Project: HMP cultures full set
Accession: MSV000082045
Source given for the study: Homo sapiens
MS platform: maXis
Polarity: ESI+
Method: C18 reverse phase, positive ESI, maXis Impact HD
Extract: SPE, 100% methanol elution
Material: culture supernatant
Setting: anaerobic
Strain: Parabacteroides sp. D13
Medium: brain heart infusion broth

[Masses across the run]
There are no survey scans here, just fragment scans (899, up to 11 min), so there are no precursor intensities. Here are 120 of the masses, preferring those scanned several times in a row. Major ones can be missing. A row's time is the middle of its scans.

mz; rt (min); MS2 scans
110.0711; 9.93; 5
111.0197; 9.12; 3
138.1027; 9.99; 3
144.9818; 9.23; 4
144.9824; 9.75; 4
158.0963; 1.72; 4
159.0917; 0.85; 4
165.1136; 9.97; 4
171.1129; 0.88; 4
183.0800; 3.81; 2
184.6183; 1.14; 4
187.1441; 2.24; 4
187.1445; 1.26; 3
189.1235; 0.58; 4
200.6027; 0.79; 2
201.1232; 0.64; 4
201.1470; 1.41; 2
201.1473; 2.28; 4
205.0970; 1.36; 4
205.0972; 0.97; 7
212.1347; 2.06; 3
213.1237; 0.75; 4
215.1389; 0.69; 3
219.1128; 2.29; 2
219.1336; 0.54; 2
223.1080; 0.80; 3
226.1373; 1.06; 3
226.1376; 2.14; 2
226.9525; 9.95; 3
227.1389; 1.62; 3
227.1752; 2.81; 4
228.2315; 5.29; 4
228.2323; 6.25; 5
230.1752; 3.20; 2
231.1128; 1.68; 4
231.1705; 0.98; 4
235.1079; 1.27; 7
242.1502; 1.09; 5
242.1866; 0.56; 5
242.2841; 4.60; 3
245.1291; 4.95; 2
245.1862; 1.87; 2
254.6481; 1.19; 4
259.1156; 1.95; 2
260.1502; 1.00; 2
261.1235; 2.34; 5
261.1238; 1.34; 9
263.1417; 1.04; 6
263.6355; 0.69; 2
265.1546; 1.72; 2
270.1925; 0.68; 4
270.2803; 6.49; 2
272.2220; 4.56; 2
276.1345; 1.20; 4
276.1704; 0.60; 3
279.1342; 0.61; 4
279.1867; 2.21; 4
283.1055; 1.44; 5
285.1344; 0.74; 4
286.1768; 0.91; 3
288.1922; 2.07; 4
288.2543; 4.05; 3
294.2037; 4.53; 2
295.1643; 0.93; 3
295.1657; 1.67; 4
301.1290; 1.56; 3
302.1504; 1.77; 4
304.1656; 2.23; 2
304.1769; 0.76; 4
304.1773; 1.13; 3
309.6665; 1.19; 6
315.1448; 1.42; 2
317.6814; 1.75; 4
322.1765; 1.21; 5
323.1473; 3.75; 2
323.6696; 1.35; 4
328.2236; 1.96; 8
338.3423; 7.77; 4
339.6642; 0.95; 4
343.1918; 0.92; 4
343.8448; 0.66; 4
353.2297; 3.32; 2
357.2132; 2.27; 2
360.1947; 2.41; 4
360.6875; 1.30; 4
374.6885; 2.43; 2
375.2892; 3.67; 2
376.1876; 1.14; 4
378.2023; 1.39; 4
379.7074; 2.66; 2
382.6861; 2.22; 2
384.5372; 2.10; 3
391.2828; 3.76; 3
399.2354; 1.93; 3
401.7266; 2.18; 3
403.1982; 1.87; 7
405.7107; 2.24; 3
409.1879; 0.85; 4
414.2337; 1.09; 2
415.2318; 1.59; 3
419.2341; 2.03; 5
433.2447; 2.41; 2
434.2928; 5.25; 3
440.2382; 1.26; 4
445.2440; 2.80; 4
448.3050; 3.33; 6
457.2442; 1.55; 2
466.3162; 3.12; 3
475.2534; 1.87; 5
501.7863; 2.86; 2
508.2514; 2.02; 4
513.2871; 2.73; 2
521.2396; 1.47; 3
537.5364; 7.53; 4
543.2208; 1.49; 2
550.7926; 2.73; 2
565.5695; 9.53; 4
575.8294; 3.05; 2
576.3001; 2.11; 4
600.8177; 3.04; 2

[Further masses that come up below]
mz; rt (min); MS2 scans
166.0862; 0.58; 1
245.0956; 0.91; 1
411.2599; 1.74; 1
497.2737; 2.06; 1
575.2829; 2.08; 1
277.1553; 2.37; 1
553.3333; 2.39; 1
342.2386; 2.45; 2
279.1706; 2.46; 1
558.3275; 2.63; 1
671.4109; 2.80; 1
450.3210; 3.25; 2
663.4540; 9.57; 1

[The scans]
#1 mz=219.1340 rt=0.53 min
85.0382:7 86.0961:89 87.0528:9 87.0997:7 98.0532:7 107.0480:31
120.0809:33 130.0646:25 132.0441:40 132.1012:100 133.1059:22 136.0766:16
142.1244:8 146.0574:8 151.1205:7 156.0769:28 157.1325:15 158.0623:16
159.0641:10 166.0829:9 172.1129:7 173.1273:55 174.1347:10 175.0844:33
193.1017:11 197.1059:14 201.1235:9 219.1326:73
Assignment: Tentatively Serylleucine, CC(C)CC(NC(=O)C(N)CO)C(=O)O or a related isomer (C9H18N2O4, [M+H]+). Likely class: Carboxylic acids and derivatives.
Assigned peaks: m/z 219.1326 C9H19N2O4+ precursor; m/z 201.1235 C9H17N2O3+; m/z 173.1273 C8H17N2O2+; m/z 159.0641 C7H11O4+; m/z 157.1325 C8H17N2O+; m/z 132.1012 C6H14NO2+; m/z 130.0646 C9H8N+; m/z 107.0480 C7H7O+; m/z 86.0961 C5H12N+
Structure candidates for C9H18N2O4 [M+H]+, most likely first: Serylleucine, CC(C)CC(NC(=O)C(N)CO)C(=O)O: 23%; Ser-Ile, CCC(C)C(NC(=O)C(N)CO)C(=O)O: 5%; something else: 72%

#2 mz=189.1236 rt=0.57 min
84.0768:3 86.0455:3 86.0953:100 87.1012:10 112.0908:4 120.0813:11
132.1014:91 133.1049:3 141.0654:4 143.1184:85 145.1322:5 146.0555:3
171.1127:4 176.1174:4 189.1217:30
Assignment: Neutral formula C8H16N2O3 ([M+H]+); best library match Gly-Leu, SMILES CC(C)CC(NC(=O)CN)C(=O)O. A positional isomer or stereoisomer could give the same spectrum. Belongs to Organic acids and derivatives / Carboxylic acids and derivatives.
Assigned peaks: m/z 189.1217 C8H17N2O3+ precursor; m/z 171.1127 C8H15N2O2+; m/z 132.1014 C6H14NO2+; m/z 86.0953 C5H12N+

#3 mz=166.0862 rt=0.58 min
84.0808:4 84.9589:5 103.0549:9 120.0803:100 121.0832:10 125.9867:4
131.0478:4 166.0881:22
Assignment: [M+H]+ of C9H11NO2, probably Phenylalanine, NC(Cc1ccccc1)C(=O)O. A better scan would help confirm this.
Assigned peaks: m/z 131.0478 C9H7O+; m/z 84.0808 C5H10N+
Structure candidates for C9H11NO2 [M+H]+, most likely first: Phenylalanine, NC(Cc1ccccc1)C(=O)O: 82%; something else: 18%

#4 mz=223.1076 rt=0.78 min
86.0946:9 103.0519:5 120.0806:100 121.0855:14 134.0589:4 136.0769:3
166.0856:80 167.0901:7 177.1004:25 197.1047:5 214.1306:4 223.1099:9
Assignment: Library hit: Glycyl-L-phenylalanine; C11H14N2O3; [M+H]+; NCC(=O)NC(Cc1ccccc1)C(=O)O. (Carboxylic acids and derivatives).
Assigned peaks: m/z 166.0856 C9H12NO2+ (*NC(Cc1ccccc1)C(=O)O)

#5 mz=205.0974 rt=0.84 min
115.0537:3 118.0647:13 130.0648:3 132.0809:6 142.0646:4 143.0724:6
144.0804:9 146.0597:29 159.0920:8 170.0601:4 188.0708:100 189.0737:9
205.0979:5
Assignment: Tryptophan, C11H12N2O2, [M+H]+, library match (level 2). SMILES NC(Cc1c[nH]c2ccccc12)C(=O)O The spectrum does not separate it from O=C(O)CNCc1c[nH]c2ccccc12. Compound class: Organoheterocyclic compounds / Indoles and derivatives.
Assigned peaks: m/z 205.0979 C11H13N2O2+ precursor; m/z 188.0708 C11H10NO2+; m/z 170.0601 C11H8NO+; m/z 159.0920 C10H11N2+; m/z 146.0597 C9H8NO+; m/z 144.0804 C10H10N+; m/z 142.0646 C10H8N+; m/z 132.0809 C9H10N+; m/z 130.0648 C9H8N+; m/z 118.0647 C8H8N+; m/z 115.0537 C9H7+

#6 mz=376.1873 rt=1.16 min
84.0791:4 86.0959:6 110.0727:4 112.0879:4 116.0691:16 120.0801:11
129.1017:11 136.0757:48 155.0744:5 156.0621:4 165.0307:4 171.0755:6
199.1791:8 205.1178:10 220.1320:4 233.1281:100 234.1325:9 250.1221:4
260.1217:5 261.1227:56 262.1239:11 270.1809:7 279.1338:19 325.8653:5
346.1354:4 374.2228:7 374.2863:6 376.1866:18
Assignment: Tentatively Pro-Tyr-Pro, O=C(NC(Cc1ccc(O)cc1)C(=O)N1CCCC1C(=O)O)C1CCCN1 or a related isomer (C19H25N3O5, [M+H]+).
Assigned peaks: m/z 376.1866 C19H26N3O5+ precursor; m/z 279.1338 C14H19N2O4+; m/z 261.1227 C14H17N2O3+; m/z 250.1221 C17H16NO+; m/z 233.1281 C13H17N2O2+; m/z 220.1320 C13H18NO2+; m/z 205.1178 C8H17N2O4+; m/z 171.0755 C7H11N2O3+; m/z 136.0757 C8H10NO+; m/z 129.1017 C6H13N2O+; m/z 86.0959 C5H12N+

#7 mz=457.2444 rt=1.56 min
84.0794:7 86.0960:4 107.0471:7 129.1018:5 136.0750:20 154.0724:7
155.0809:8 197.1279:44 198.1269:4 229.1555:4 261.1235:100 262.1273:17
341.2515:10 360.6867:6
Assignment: Tentatively Mabetailiamide, CC(C)C1NC(=O)C2CCCN2C(=O)C(Cc2ccc(O)cc2)NC(=O)C2CCCN2C1=O or a related isomer (C24H32N4O5, [M+H]+). Likely class: Carboxylic acids and derivatives.
Assigned peaks: m/z 261.1235 C14H17N2O3+; m/z 198.1269 C14H16N+; m/z 197.1279 C10H17N2O2+; m/z 155.0809 C7H11N2O2+; m/z 136.0750 C8H10NO+; m/z 129.1018 C6H13N2O+

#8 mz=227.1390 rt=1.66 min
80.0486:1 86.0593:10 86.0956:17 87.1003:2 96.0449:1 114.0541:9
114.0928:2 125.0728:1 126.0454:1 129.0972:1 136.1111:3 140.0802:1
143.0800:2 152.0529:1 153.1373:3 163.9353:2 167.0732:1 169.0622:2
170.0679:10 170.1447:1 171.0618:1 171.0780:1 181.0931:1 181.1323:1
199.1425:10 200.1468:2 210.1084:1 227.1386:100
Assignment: C11H18N2O3, [M+H]+: cyclo(L-Leu-L-4-Hyp) or an isomer (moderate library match). CC(C)CC1NC(=O)C2CC(O)CN2C1=O. Belongs to Organic acids and derivatives > Carboxylic acids and derivatives.
Assigned peaks: m/z 227.1386 C11H19N2O3+ precursor; m/z 199.1425 C10H19N2O2+; m/z 181.1323 C10H17N2O+; m/z 170.0679 C7H10N2O3+•; m/z 153.1373 C9H17N2+; m/z 136.1111 C9H14N+; m/z 114.0541 C5H8NO2+; m/z 86.0956 C5H12N+; m/z 86.0593 C4H8NO+; m/z 80.0486 C5H6N+

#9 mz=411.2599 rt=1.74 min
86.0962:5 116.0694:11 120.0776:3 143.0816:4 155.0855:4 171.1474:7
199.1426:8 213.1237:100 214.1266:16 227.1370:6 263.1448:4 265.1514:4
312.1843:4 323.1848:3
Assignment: [M+H]+ of C20H34N4O5; probably CC(C)C(N)C(=O)NC(C(=O)N1CCCC1C(=O)N1CCCC1C(=O)O)C(C)C or a near isomer. Likely class: Polypeptides.
Assigned peaks: m/z 213.1237 C10H17N2O3+; m/z 199.1426 C10H19N2O2+; m/z 155.0855 C12H11+; m/z 116.0694 C5H10NO2+; m/z 86.0962 C5H12N+

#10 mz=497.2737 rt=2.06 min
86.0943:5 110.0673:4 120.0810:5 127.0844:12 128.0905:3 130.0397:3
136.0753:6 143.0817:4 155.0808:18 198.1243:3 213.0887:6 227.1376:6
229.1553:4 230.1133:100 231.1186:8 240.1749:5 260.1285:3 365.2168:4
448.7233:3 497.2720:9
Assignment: Tentatively CCC(C)C(NC(=O)C1CCCN1C(=O)CN)C(=O)N1CCCC1C(=O)NC(CC(N)=O)C(=O)O or a related isomer (C22H36N6O7, [M+H]+). Likely class: Polypeptides.
Assigned peaks: m/z 497.2720 C22H37N6O7+ precursor; m/z 240.1749 C17H22N+; m/z 230.1133 C9H16N3O4+; m/z 227.1376 C11H19N2O3+; m/z 155.0808 C7H11N2O2+; m/z 143.0817 C6H11N2O2+; m/z 136.0753 C8H10NO+

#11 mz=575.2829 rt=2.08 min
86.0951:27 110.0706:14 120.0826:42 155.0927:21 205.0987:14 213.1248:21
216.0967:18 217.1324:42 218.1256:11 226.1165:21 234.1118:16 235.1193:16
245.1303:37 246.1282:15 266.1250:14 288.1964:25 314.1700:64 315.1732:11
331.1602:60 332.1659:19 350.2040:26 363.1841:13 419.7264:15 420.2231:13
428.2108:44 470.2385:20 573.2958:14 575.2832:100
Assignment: [M+H]+ of C27H38N6O8; probably NC(=O)CCC(NC(=O)C1CCCN1C(=O)C1CCCN1C(=O)C(N)Cc1ccccc1)C(=O)NC(CO)C(=O)O or a near isomer. Likely class: Polypeptides.
Assigned peaks: m/z 575.2832 C27H39N6O8+ precursor; m/z 470.2385 C24H32N5O5+; m/z 428.2108 C18H30N5O7+; m/z 420.2231 C20H30N5O5+; m/z 331.1602 C13H23N4O6+; m/z 314.1700 C14H24N3O5+; m/z 288.1964 C18H26NO2+; m/z 246.1282 C18H16N+; m/z 245.1303 C19H17+; m/z 234.1118 C13H16NO3+; m/z 226.1165 C8H14N6O2+•; m/z 217.1324 C13H17N2O+; m/z 216.0967 C8H14N3O4+; m/z 213.1248 C13H15N3+•; m/z 155.0927 C6H11N4O+; m/z 110.0706 C5H8N3+

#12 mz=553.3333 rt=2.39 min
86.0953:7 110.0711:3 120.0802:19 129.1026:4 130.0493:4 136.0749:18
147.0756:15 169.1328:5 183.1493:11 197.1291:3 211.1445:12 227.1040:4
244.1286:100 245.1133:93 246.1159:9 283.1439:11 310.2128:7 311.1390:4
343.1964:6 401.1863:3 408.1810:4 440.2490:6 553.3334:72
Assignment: Tentatively CC(C)CC(N)C(=O)N1CCCC1C(=O)NC(C(=O)N1CCCC1C(=O)NC(CCC(N)=O)C(=O)O)C(C)C or a related isomer (C26H44N6O7, [M+H]+).
Assigned peaks: m/z 553.3334 C26H45N6O7+ precursor; m/z 440.2490 C20H34N5O6+; m/z 343.1964 C15H27N4O5+; m/z 283.1439 C17H19N2O2+; m/z 244.1286 C10H18N3O4+; m/z 227.1040 C11H11N6+; m/z 211.1445 C11H19N2O2+; m/z 183.1493 C10H19N2O+; m/z 169.1328 C9H17N2O+; m/z 147.0756 C5H11N2O3+; m/z 136.0749 C8H10NO+; m/z 130.0493 C5H8NO3+; m/z 129.1026 C6H13N2O+; m/z 86.0953 C5H12N+

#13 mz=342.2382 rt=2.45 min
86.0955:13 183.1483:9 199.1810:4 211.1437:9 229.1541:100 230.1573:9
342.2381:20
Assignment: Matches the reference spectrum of diprotin A. Formula C17H31N3O4, ion [M+H]+, structure CCC(C)C(N)C(=O)N1CCCC1C(=O)NC(C(=O)O)C(C)CC. Stereochemistry is not determined. (Organic acids and derivatives / Carboxylic acids and derivatives).
Assigned peaks: m/z 342.2381 C17H32N3O4+ precursor; m/z 229.1541 C11H21N2O3+; m/z 211.1437 C11H19N2O2+; m/z 183.1483 C10H19N2O+; m/z 86.0955 C5H12N+

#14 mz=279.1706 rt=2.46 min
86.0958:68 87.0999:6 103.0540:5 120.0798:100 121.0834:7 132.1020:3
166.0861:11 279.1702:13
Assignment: Tentatively H-Phe-Leu-OH, CC(C)CC(NC(=O)C(N)Cc1ccccc1)C(=O)O or a related isomer (C15H22N2O3, [M+H]+). Likely class: Carboxylic acids and derivatives.
Assigned peaks: m/z 279.1702 C15H23N2O3+ precursor; m/z 166.0861 C9H12NO2+; m/z 103.0540 C8H7+; m/z 86.0958 C5H12N+

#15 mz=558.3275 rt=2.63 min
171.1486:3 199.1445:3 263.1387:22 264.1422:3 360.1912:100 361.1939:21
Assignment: [M+H]+ of C29H43N5O6; probably CC(C)C(N)C(=O)NC(C(=O)N1CCCC1C(=O)N1CCCC1C(=O)NC(Cc1ccccc1)C(=O)O)C(C)C or a near isomer. Likely class: Polypeptides.
Assigned peaks: m/z 360.1912 C19H26N3O4+; m/z 263.1387 C14H19N2O3+

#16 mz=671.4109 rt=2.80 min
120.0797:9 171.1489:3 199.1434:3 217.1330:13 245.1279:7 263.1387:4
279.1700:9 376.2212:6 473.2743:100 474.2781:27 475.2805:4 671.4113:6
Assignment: Tentatively CC(C)CC(NC(=O)C(Cc1ccccc1)NC(=O)C1CCCN1C(=O)C1CCCN1C(=O)C(NC(=O)C(N)C(C)C)C(C)C)C(=O)O or a related isomer (C35H54N6O7, [M+H]+). Likely class: Polypeptides.
Assigned peaks: m/z 671.4113 C35H55N6O7+ precursor; m/z 473.2743 C25H37N4O5+; m/z 376.2212 C20H30N3O4+; m/z 279.1700 C15H23N2O3+; m/z 263.1387 C14H19N2O3+; m/z 245.1279 C14H17N2O2+; m/z 217.1330 C13H17N2O+

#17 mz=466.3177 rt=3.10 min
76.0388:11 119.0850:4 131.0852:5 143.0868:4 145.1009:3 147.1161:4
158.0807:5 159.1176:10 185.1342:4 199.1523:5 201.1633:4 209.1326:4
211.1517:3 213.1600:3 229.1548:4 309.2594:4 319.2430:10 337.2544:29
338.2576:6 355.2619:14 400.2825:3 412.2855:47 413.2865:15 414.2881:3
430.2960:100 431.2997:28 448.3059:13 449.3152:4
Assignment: [M+H]+ of C26H43NO6; best candidate, uncertain: glycohyocholic acid, CC(CCC(=O)NCC(=O)O)C1CCC2C3C(O)C(O)C4CC(O)CCC4(C)C3CCC12C. Likely class: Steroids and steroid derivatives.
Assigned peaks: m/z 448.3059 C26H42NO5+; m/z 430.2960 C26H40NO4+; m/z 412.2855 C26H38NO3+; m/z 355.2619 C24H35O2+; m/z 158.0807 C7H12NO3+; m/z 131.0852 C10H11+; m/z 119.0850 C9H11+; m/z 76.0388 C2H6NO2+
Structure candidates for C26H43NO6 [M+H]+, most likely first: glycohyocholic acid, CC(CCC(=O)NCC(=O)O)C1CCC2C3C(O)C(O)C4CC(O)CCC4(C)C3CCC12C: 65%; something else: 35%

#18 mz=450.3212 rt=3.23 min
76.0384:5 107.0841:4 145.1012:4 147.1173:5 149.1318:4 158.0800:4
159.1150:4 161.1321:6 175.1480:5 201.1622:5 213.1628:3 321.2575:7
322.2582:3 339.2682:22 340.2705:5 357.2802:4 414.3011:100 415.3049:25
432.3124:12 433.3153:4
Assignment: C26H43NO5, [M+H]+: Glycoursodeoxycholic acid or an isomer (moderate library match). CC(CCC(=O)NCC(=O)O)C1CCC2C3C(O)CC4CC(O)CCC4(C)C3CCC12C Could also be Glycohyodeoxycholic acid (CC(CCC(=O)NCC(=O)O)C1CCC2C3CC(O)C4CC(O)CCC4(C)C3CCC12C). (Lipids and lipid-like molecules / Steroids and steroid derivatives).
Assigned peaks: m/z 414.3011 C26H40NO3+; m/z 339.2682 C24H35O+; m/z 321.2575 C24H33+; m/z 213.1628 C16H21+; m/z 201.1622 C15H21+; m/z 175.1480 C13H19+; m/z 161.1321 C12H17+; m/z 158.0800 C7H12NO3+; m/z 147.1173 C11H15+

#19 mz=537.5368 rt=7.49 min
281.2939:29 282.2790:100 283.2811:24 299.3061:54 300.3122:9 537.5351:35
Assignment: Tentatively N-[2-(hexadecanoylamino)ethyl]hexadecanamide, CCCCCCCCCCCCCCCC(=O)NCCNC(=O)CCCCCCCCCCCCCCC or a related isomer (C34H68N2O2, [M+H]+). Likely class: Fatty Acyls.
Assigned peaks: m/z 537.5351 C34H69N2O2+ precursor; m/z 299.3061 C18H39N2O+; m/z 282.2790 C18H36NO+; m/z 281.2939 C18H37N2+

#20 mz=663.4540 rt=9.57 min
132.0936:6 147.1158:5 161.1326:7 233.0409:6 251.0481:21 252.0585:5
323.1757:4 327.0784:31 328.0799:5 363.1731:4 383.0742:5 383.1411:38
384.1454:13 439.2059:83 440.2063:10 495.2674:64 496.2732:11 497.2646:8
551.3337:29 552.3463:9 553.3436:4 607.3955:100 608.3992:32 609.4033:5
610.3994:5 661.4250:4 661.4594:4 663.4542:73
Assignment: [M+H]+ of C42H63O4P, probably Tris(2,4-di-tert-butylphenyl)phosphate, CC(C)(C)c1ccc(OP(=O)(Oc2ccc(C(C)(C)C)cc2C(C)(C)C)Oc2ccc(C(C)(C)C)cc2C(C)(C)C)c(C(C)(C)C)c1.

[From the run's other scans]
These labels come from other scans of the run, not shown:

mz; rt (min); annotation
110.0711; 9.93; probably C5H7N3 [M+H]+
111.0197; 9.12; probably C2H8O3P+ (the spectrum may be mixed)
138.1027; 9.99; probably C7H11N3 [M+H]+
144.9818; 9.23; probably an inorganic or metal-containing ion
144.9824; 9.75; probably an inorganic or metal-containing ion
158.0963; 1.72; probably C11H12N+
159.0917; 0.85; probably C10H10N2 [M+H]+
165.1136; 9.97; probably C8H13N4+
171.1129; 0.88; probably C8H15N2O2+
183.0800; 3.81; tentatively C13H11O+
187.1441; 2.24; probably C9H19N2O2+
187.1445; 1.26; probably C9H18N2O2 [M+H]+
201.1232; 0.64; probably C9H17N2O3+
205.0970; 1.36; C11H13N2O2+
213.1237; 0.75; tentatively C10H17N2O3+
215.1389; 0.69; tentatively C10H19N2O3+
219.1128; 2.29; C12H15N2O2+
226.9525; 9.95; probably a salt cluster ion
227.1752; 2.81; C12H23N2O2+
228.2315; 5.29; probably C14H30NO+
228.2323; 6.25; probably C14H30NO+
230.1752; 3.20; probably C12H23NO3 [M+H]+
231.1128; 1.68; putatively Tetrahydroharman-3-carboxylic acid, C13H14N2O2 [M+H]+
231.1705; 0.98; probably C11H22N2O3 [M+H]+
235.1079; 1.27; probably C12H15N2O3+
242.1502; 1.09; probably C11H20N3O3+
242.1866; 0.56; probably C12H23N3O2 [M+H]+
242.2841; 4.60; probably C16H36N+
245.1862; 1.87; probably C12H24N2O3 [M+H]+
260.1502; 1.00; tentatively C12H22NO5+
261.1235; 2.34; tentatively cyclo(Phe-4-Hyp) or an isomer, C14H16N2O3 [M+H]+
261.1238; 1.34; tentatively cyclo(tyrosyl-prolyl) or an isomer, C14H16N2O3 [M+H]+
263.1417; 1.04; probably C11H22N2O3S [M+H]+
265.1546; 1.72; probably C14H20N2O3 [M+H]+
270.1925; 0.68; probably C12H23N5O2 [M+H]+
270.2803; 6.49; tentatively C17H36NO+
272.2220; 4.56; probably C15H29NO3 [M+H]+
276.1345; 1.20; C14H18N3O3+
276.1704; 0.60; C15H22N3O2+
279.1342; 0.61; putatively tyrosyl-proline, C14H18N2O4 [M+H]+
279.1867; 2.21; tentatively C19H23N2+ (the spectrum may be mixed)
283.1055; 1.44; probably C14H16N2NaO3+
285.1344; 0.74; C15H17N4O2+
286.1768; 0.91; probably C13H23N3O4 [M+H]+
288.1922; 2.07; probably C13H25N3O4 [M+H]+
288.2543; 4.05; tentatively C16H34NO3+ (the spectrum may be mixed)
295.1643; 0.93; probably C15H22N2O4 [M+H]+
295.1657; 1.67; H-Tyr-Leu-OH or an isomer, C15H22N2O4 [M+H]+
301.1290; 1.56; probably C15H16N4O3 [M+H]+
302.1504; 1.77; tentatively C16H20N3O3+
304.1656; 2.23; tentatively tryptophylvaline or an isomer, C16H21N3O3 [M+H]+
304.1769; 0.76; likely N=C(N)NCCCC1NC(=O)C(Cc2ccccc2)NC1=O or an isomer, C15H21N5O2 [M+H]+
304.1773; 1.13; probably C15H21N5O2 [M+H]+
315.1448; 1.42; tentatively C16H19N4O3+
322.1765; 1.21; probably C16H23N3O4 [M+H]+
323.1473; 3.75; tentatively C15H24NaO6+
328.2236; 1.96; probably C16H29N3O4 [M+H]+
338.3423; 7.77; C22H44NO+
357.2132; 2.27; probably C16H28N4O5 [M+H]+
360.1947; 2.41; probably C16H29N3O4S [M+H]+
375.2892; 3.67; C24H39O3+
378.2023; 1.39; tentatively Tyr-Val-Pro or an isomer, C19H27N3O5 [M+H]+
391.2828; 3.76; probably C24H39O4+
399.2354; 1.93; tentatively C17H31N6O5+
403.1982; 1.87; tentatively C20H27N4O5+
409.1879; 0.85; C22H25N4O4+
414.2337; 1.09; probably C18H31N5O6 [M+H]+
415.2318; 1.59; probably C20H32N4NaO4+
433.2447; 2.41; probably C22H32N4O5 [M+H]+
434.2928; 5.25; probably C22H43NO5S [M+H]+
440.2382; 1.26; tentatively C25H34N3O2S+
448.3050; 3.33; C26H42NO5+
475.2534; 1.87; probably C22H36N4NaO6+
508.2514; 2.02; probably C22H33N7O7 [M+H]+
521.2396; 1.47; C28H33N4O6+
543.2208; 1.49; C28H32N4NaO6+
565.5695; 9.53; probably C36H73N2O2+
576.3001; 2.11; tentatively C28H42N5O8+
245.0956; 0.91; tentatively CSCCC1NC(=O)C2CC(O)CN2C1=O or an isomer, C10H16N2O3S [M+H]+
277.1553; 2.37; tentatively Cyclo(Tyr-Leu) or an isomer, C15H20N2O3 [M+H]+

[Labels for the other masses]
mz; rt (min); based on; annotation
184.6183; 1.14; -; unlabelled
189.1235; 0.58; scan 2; putatively Gly-Leu or an isomer, C8H16N2O3 [M+H]+
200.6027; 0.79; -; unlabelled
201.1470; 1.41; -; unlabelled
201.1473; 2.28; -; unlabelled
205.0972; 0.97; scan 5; putatively Tryptophan or an isomer, C11H12N2O2 [M+H]+
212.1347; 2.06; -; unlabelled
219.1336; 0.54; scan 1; tentatively Serylleucine or an isomer, C9H18N2O4 [M+H]+
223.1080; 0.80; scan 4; putatively Glycyl-L-phenylalanine, C11H14N2O3 [M+H]+
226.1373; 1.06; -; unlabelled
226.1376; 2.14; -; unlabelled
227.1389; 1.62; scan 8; tentatively cyclo(L-Leu-L-4-Hyp) or an isomer, C11H18N2O3 [M+H]+
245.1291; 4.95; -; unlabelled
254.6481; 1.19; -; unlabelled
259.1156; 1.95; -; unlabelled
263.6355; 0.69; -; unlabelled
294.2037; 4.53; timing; probably [M+Na]+ of the molecule that gives 272.2220 (C15H29NO3)
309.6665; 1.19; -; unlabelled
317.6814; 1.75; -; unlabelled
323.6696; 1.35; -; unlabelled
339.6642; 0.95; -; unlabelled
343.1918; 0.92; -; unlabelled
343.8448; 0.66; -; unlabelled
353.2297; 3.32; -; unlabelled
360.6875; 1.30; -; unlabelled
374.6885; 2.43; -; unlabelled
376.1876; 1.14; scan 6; tentatively Pro-Tyr-Pro or an isomer, C19H25N3O5 [M+H]+
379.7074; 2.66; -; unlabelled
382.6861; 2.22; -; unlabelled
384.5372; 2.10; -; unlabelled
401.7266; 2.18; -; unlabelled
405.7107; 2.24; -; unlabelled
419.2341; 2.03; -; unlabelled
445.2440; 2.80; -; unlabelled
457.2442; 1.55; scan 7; tentatively Mabetailiamide or an isomer, C24H32N4O5 [M+H]+
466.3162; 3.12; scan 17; tentatively glycohyocholic acid, C26H43NO6 [M+H]+
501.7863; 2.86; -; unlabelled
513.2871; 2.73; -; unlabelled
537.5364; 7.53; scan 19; tentatively N-[2-(hexadecanoylamino)ethyl]hexadecanamide or an isomer, C34H68N2O2 [M+H]+, usually a lab contaminant
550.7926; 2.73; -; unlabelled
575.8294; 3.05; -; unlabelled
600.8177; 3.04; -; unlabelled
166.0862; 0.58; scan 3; likely Phenylalanine, C9H11NO2 [M+H]+
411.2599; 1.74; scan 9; likely CC(C)C(N)C(=O)NC(C(=O)N1CCCC1C(=O)N1CCCC1C(=O)O)C(C)C or an isomer, C20H34N4O5 [M+H]+
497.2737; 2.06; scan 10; tentatively CCC(C)C(NC(=O)C1CCCN1C(=O)CN)C(=O)N1CCCC1C(=O)NC(CC(N)=O)C(=O)O or an isomer, C22H36N6O7 [M+H]+
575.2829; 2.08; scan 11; likely NC(=O)CCC(NC(=O)C1CCCN1C(=O)C1CCCN1C(=O)C(N)Cc1ccccc1)C(=O)NC(CO)C(=O)O or an isomer, C27H38N6O8 [M+H]+
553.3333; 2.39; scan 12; tentatively CC(C)CC(N)C(=O)N1CCCC1C(=O)NC(C(=O)N1CCCC1C(=O)NC(CCC(N)=O)C(=O)O)C(C)C or an isomer, C26H44N6O7 [M+H]+
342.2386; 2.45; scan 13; putatively diprotin A or an isomer, C17H31N3O4 [M+H]+
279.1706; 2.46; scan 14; tentatively H-Phe-Leu-OH or an isomer, C15H22N2O3 [M+H]+
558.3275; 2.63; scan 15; likely CC(C)C(N)C(=O)NC(C(=O)N1CCCC1C(=O)N1CCCC1C(=O)NC(Cc1ccccc1)C(=O)O)C(C)C or an isomer, C29H43N5O6 [M+H]+
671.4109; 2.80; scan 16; tentatively CC(C)CC(NC(=O)C(Cc1ccccc1)NC(=O)C1CCCN1C(=O)C1CCCN1C(=O)C(NC(=O)C(N)C(C)C)C(C)C)C(=O)O or an isomer, C35H54N6O7 [M+H]+
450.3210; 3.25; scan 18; tentatively Glycoursodeoxycholic acid or an isomer, C26H43NO5 [M+H]+
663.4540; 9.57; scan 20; likely Tris(2,4-di-tert-butylphenyl)phosphate, C42H63O4P [M+H]+, usually a lab contaminant

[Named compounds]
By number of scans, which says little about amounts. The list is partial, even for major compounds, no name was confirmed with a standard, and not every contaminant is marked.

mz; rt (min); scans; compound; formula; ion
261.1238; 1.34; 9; tentatively cyclo(tyrosyl-prolyl) or an isomer; C14H16N2O3; [M+H]+
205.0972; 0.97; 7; putatively Tryptophan or an isomer; C11H12N2O2; [M+H]+
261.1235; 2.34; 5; tentatively cyclo(Phe-4-Hyp) or an isomer; C14H16N2O3; [M+H]+
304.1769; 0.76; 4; likely N=C(N)NCCCC1NC(=O)C(Cc2ccccc2)NC1=O or an isomer; C15H21N5O2; [M+H]+
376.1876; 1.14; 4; tentatively Pro-Tyr-Pro or an isomer; C19H25N3O5; [M+H]+
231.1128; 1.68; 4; putatively Tetrahydroharman-3-carboxylic acid; C13H14N2O2; [M+H]+
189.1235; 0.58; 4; putatively Gly-Leu or an isomer; C8H16N2O3; [M+H]+
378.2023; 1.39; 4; tentatively Tyr-Val-Pro or an isomer; C19H27N3O5; [M+H]+
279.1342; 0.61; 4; putatively tyrosyl-proline; C14H18N2O4; [M+H]+
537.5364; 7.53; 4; tentatively N-[2-(hexadecanoylamino)ethyl]hexadecanamide or an isomer, usually a lab contaminant; C34H68N2O2; [M+H]+
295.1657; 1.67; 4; H-Tyr-Leu-OH or an isomer; C15H22N2O4; [M+H]+
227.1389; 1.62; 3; tentatively cyclo(L-Leu-L-4-Hyp) or an isomer; C11H18N2O3; [M+H]+
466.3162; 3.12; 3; tentatively glycohyocholic acid; C26H43NO6; [M+H]+
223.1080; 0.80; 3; putatively Glycyl-L-phenylalanine; C11H14N2O3; [M+H]+
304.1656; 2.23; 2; tentatively tryptophylvaline or an isomer; C16H21N3O3; [M+H]+
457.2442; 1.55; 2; tentatively Mabetailiamide or an isomer; C24H32N4O5; [M+H]+
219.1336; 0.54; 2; tentatively Serylleucine or an isomer; C9H18N2O4; [M+H]+
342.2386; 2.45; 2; putatively diprotin A or an isomer; C17H31N3O4; [M+H]+
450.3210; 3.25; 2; tentatively Glycoursodeoxycholic acid or an isomer; C26H43NO5; [M+H]+
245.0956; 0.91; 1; tentatively CSCCC1NC(=O)C2CC(O)CN2C1=O or an isomer; C10H16N2O3S; [M+H]+
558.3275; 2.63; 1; likely CC(C)C(N)C(=O)NC(C(=O)N1CCCC1C(=O)N1CCCC1C(=O)NC(Cc1ccccc1)C(=O)O)C(C)C or an isomer; C29H43N5O6; [M+H]+
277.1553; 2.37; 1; tentatively Cyclo(Tyr-Leu) or an isomer; C15H20N2O3; [M+H]+
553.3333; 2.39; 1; tentatively CC(C)CC(N)C(=O)N1CCCC1C(=O)NC(C(=O)N1CCCC1C(=O)NC(CCC(N)=O)C(=O)O)C(C)C or an isomer; C26H44N6O7; [M+H]+
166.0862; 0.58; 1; likely Phenylalanine; C9H11NO2; [M+H]+
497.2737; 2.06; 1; tentatively CCC(C)C(NC(=O)C1CCCN1C(=O)CN)C(=O)N1CCCC1C(=O)NC(CC(N)=O)C(=O)O or an isomer; C22H36N6O7; [M+H]+
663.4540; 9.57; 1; likely Tris(2,4-di-tert-butylphenyl)phosphate, usually a lab contaminant; C42H63O4P; [M+H]+
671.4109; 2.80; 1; tentatively CC(C)CC(NC(=O)C(Cc1ccccc1)NC(=O)C1CCCN1C(=O)C1CCCN1C(=O)C(NC(=O)C(N)C(C)C)C(C)C)C(=O)O or an isomer; C35H54N6O7; [M+H]+
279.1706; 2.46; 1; tentatively H-Phe-Leu-OH or an isomer; C15H22N2O3; [M+H]+
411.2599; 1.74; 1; likely CC(C)C(N)C(=O)NC(C(=O)N1CCCC1C(=O)N1CCCC1C(=O)O)C(C)C or an isomer; C20H34N4O5; [M+H]+
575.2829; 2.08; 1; likely NC(=O)CCC(NC(=O)C1CCCN1C(=O)C1CCCN1C(=O)C(N)Cc1ccccc1)C(=O)NC(CO)C(=O)O or an isomer; C27H38N6O8; [M+H]+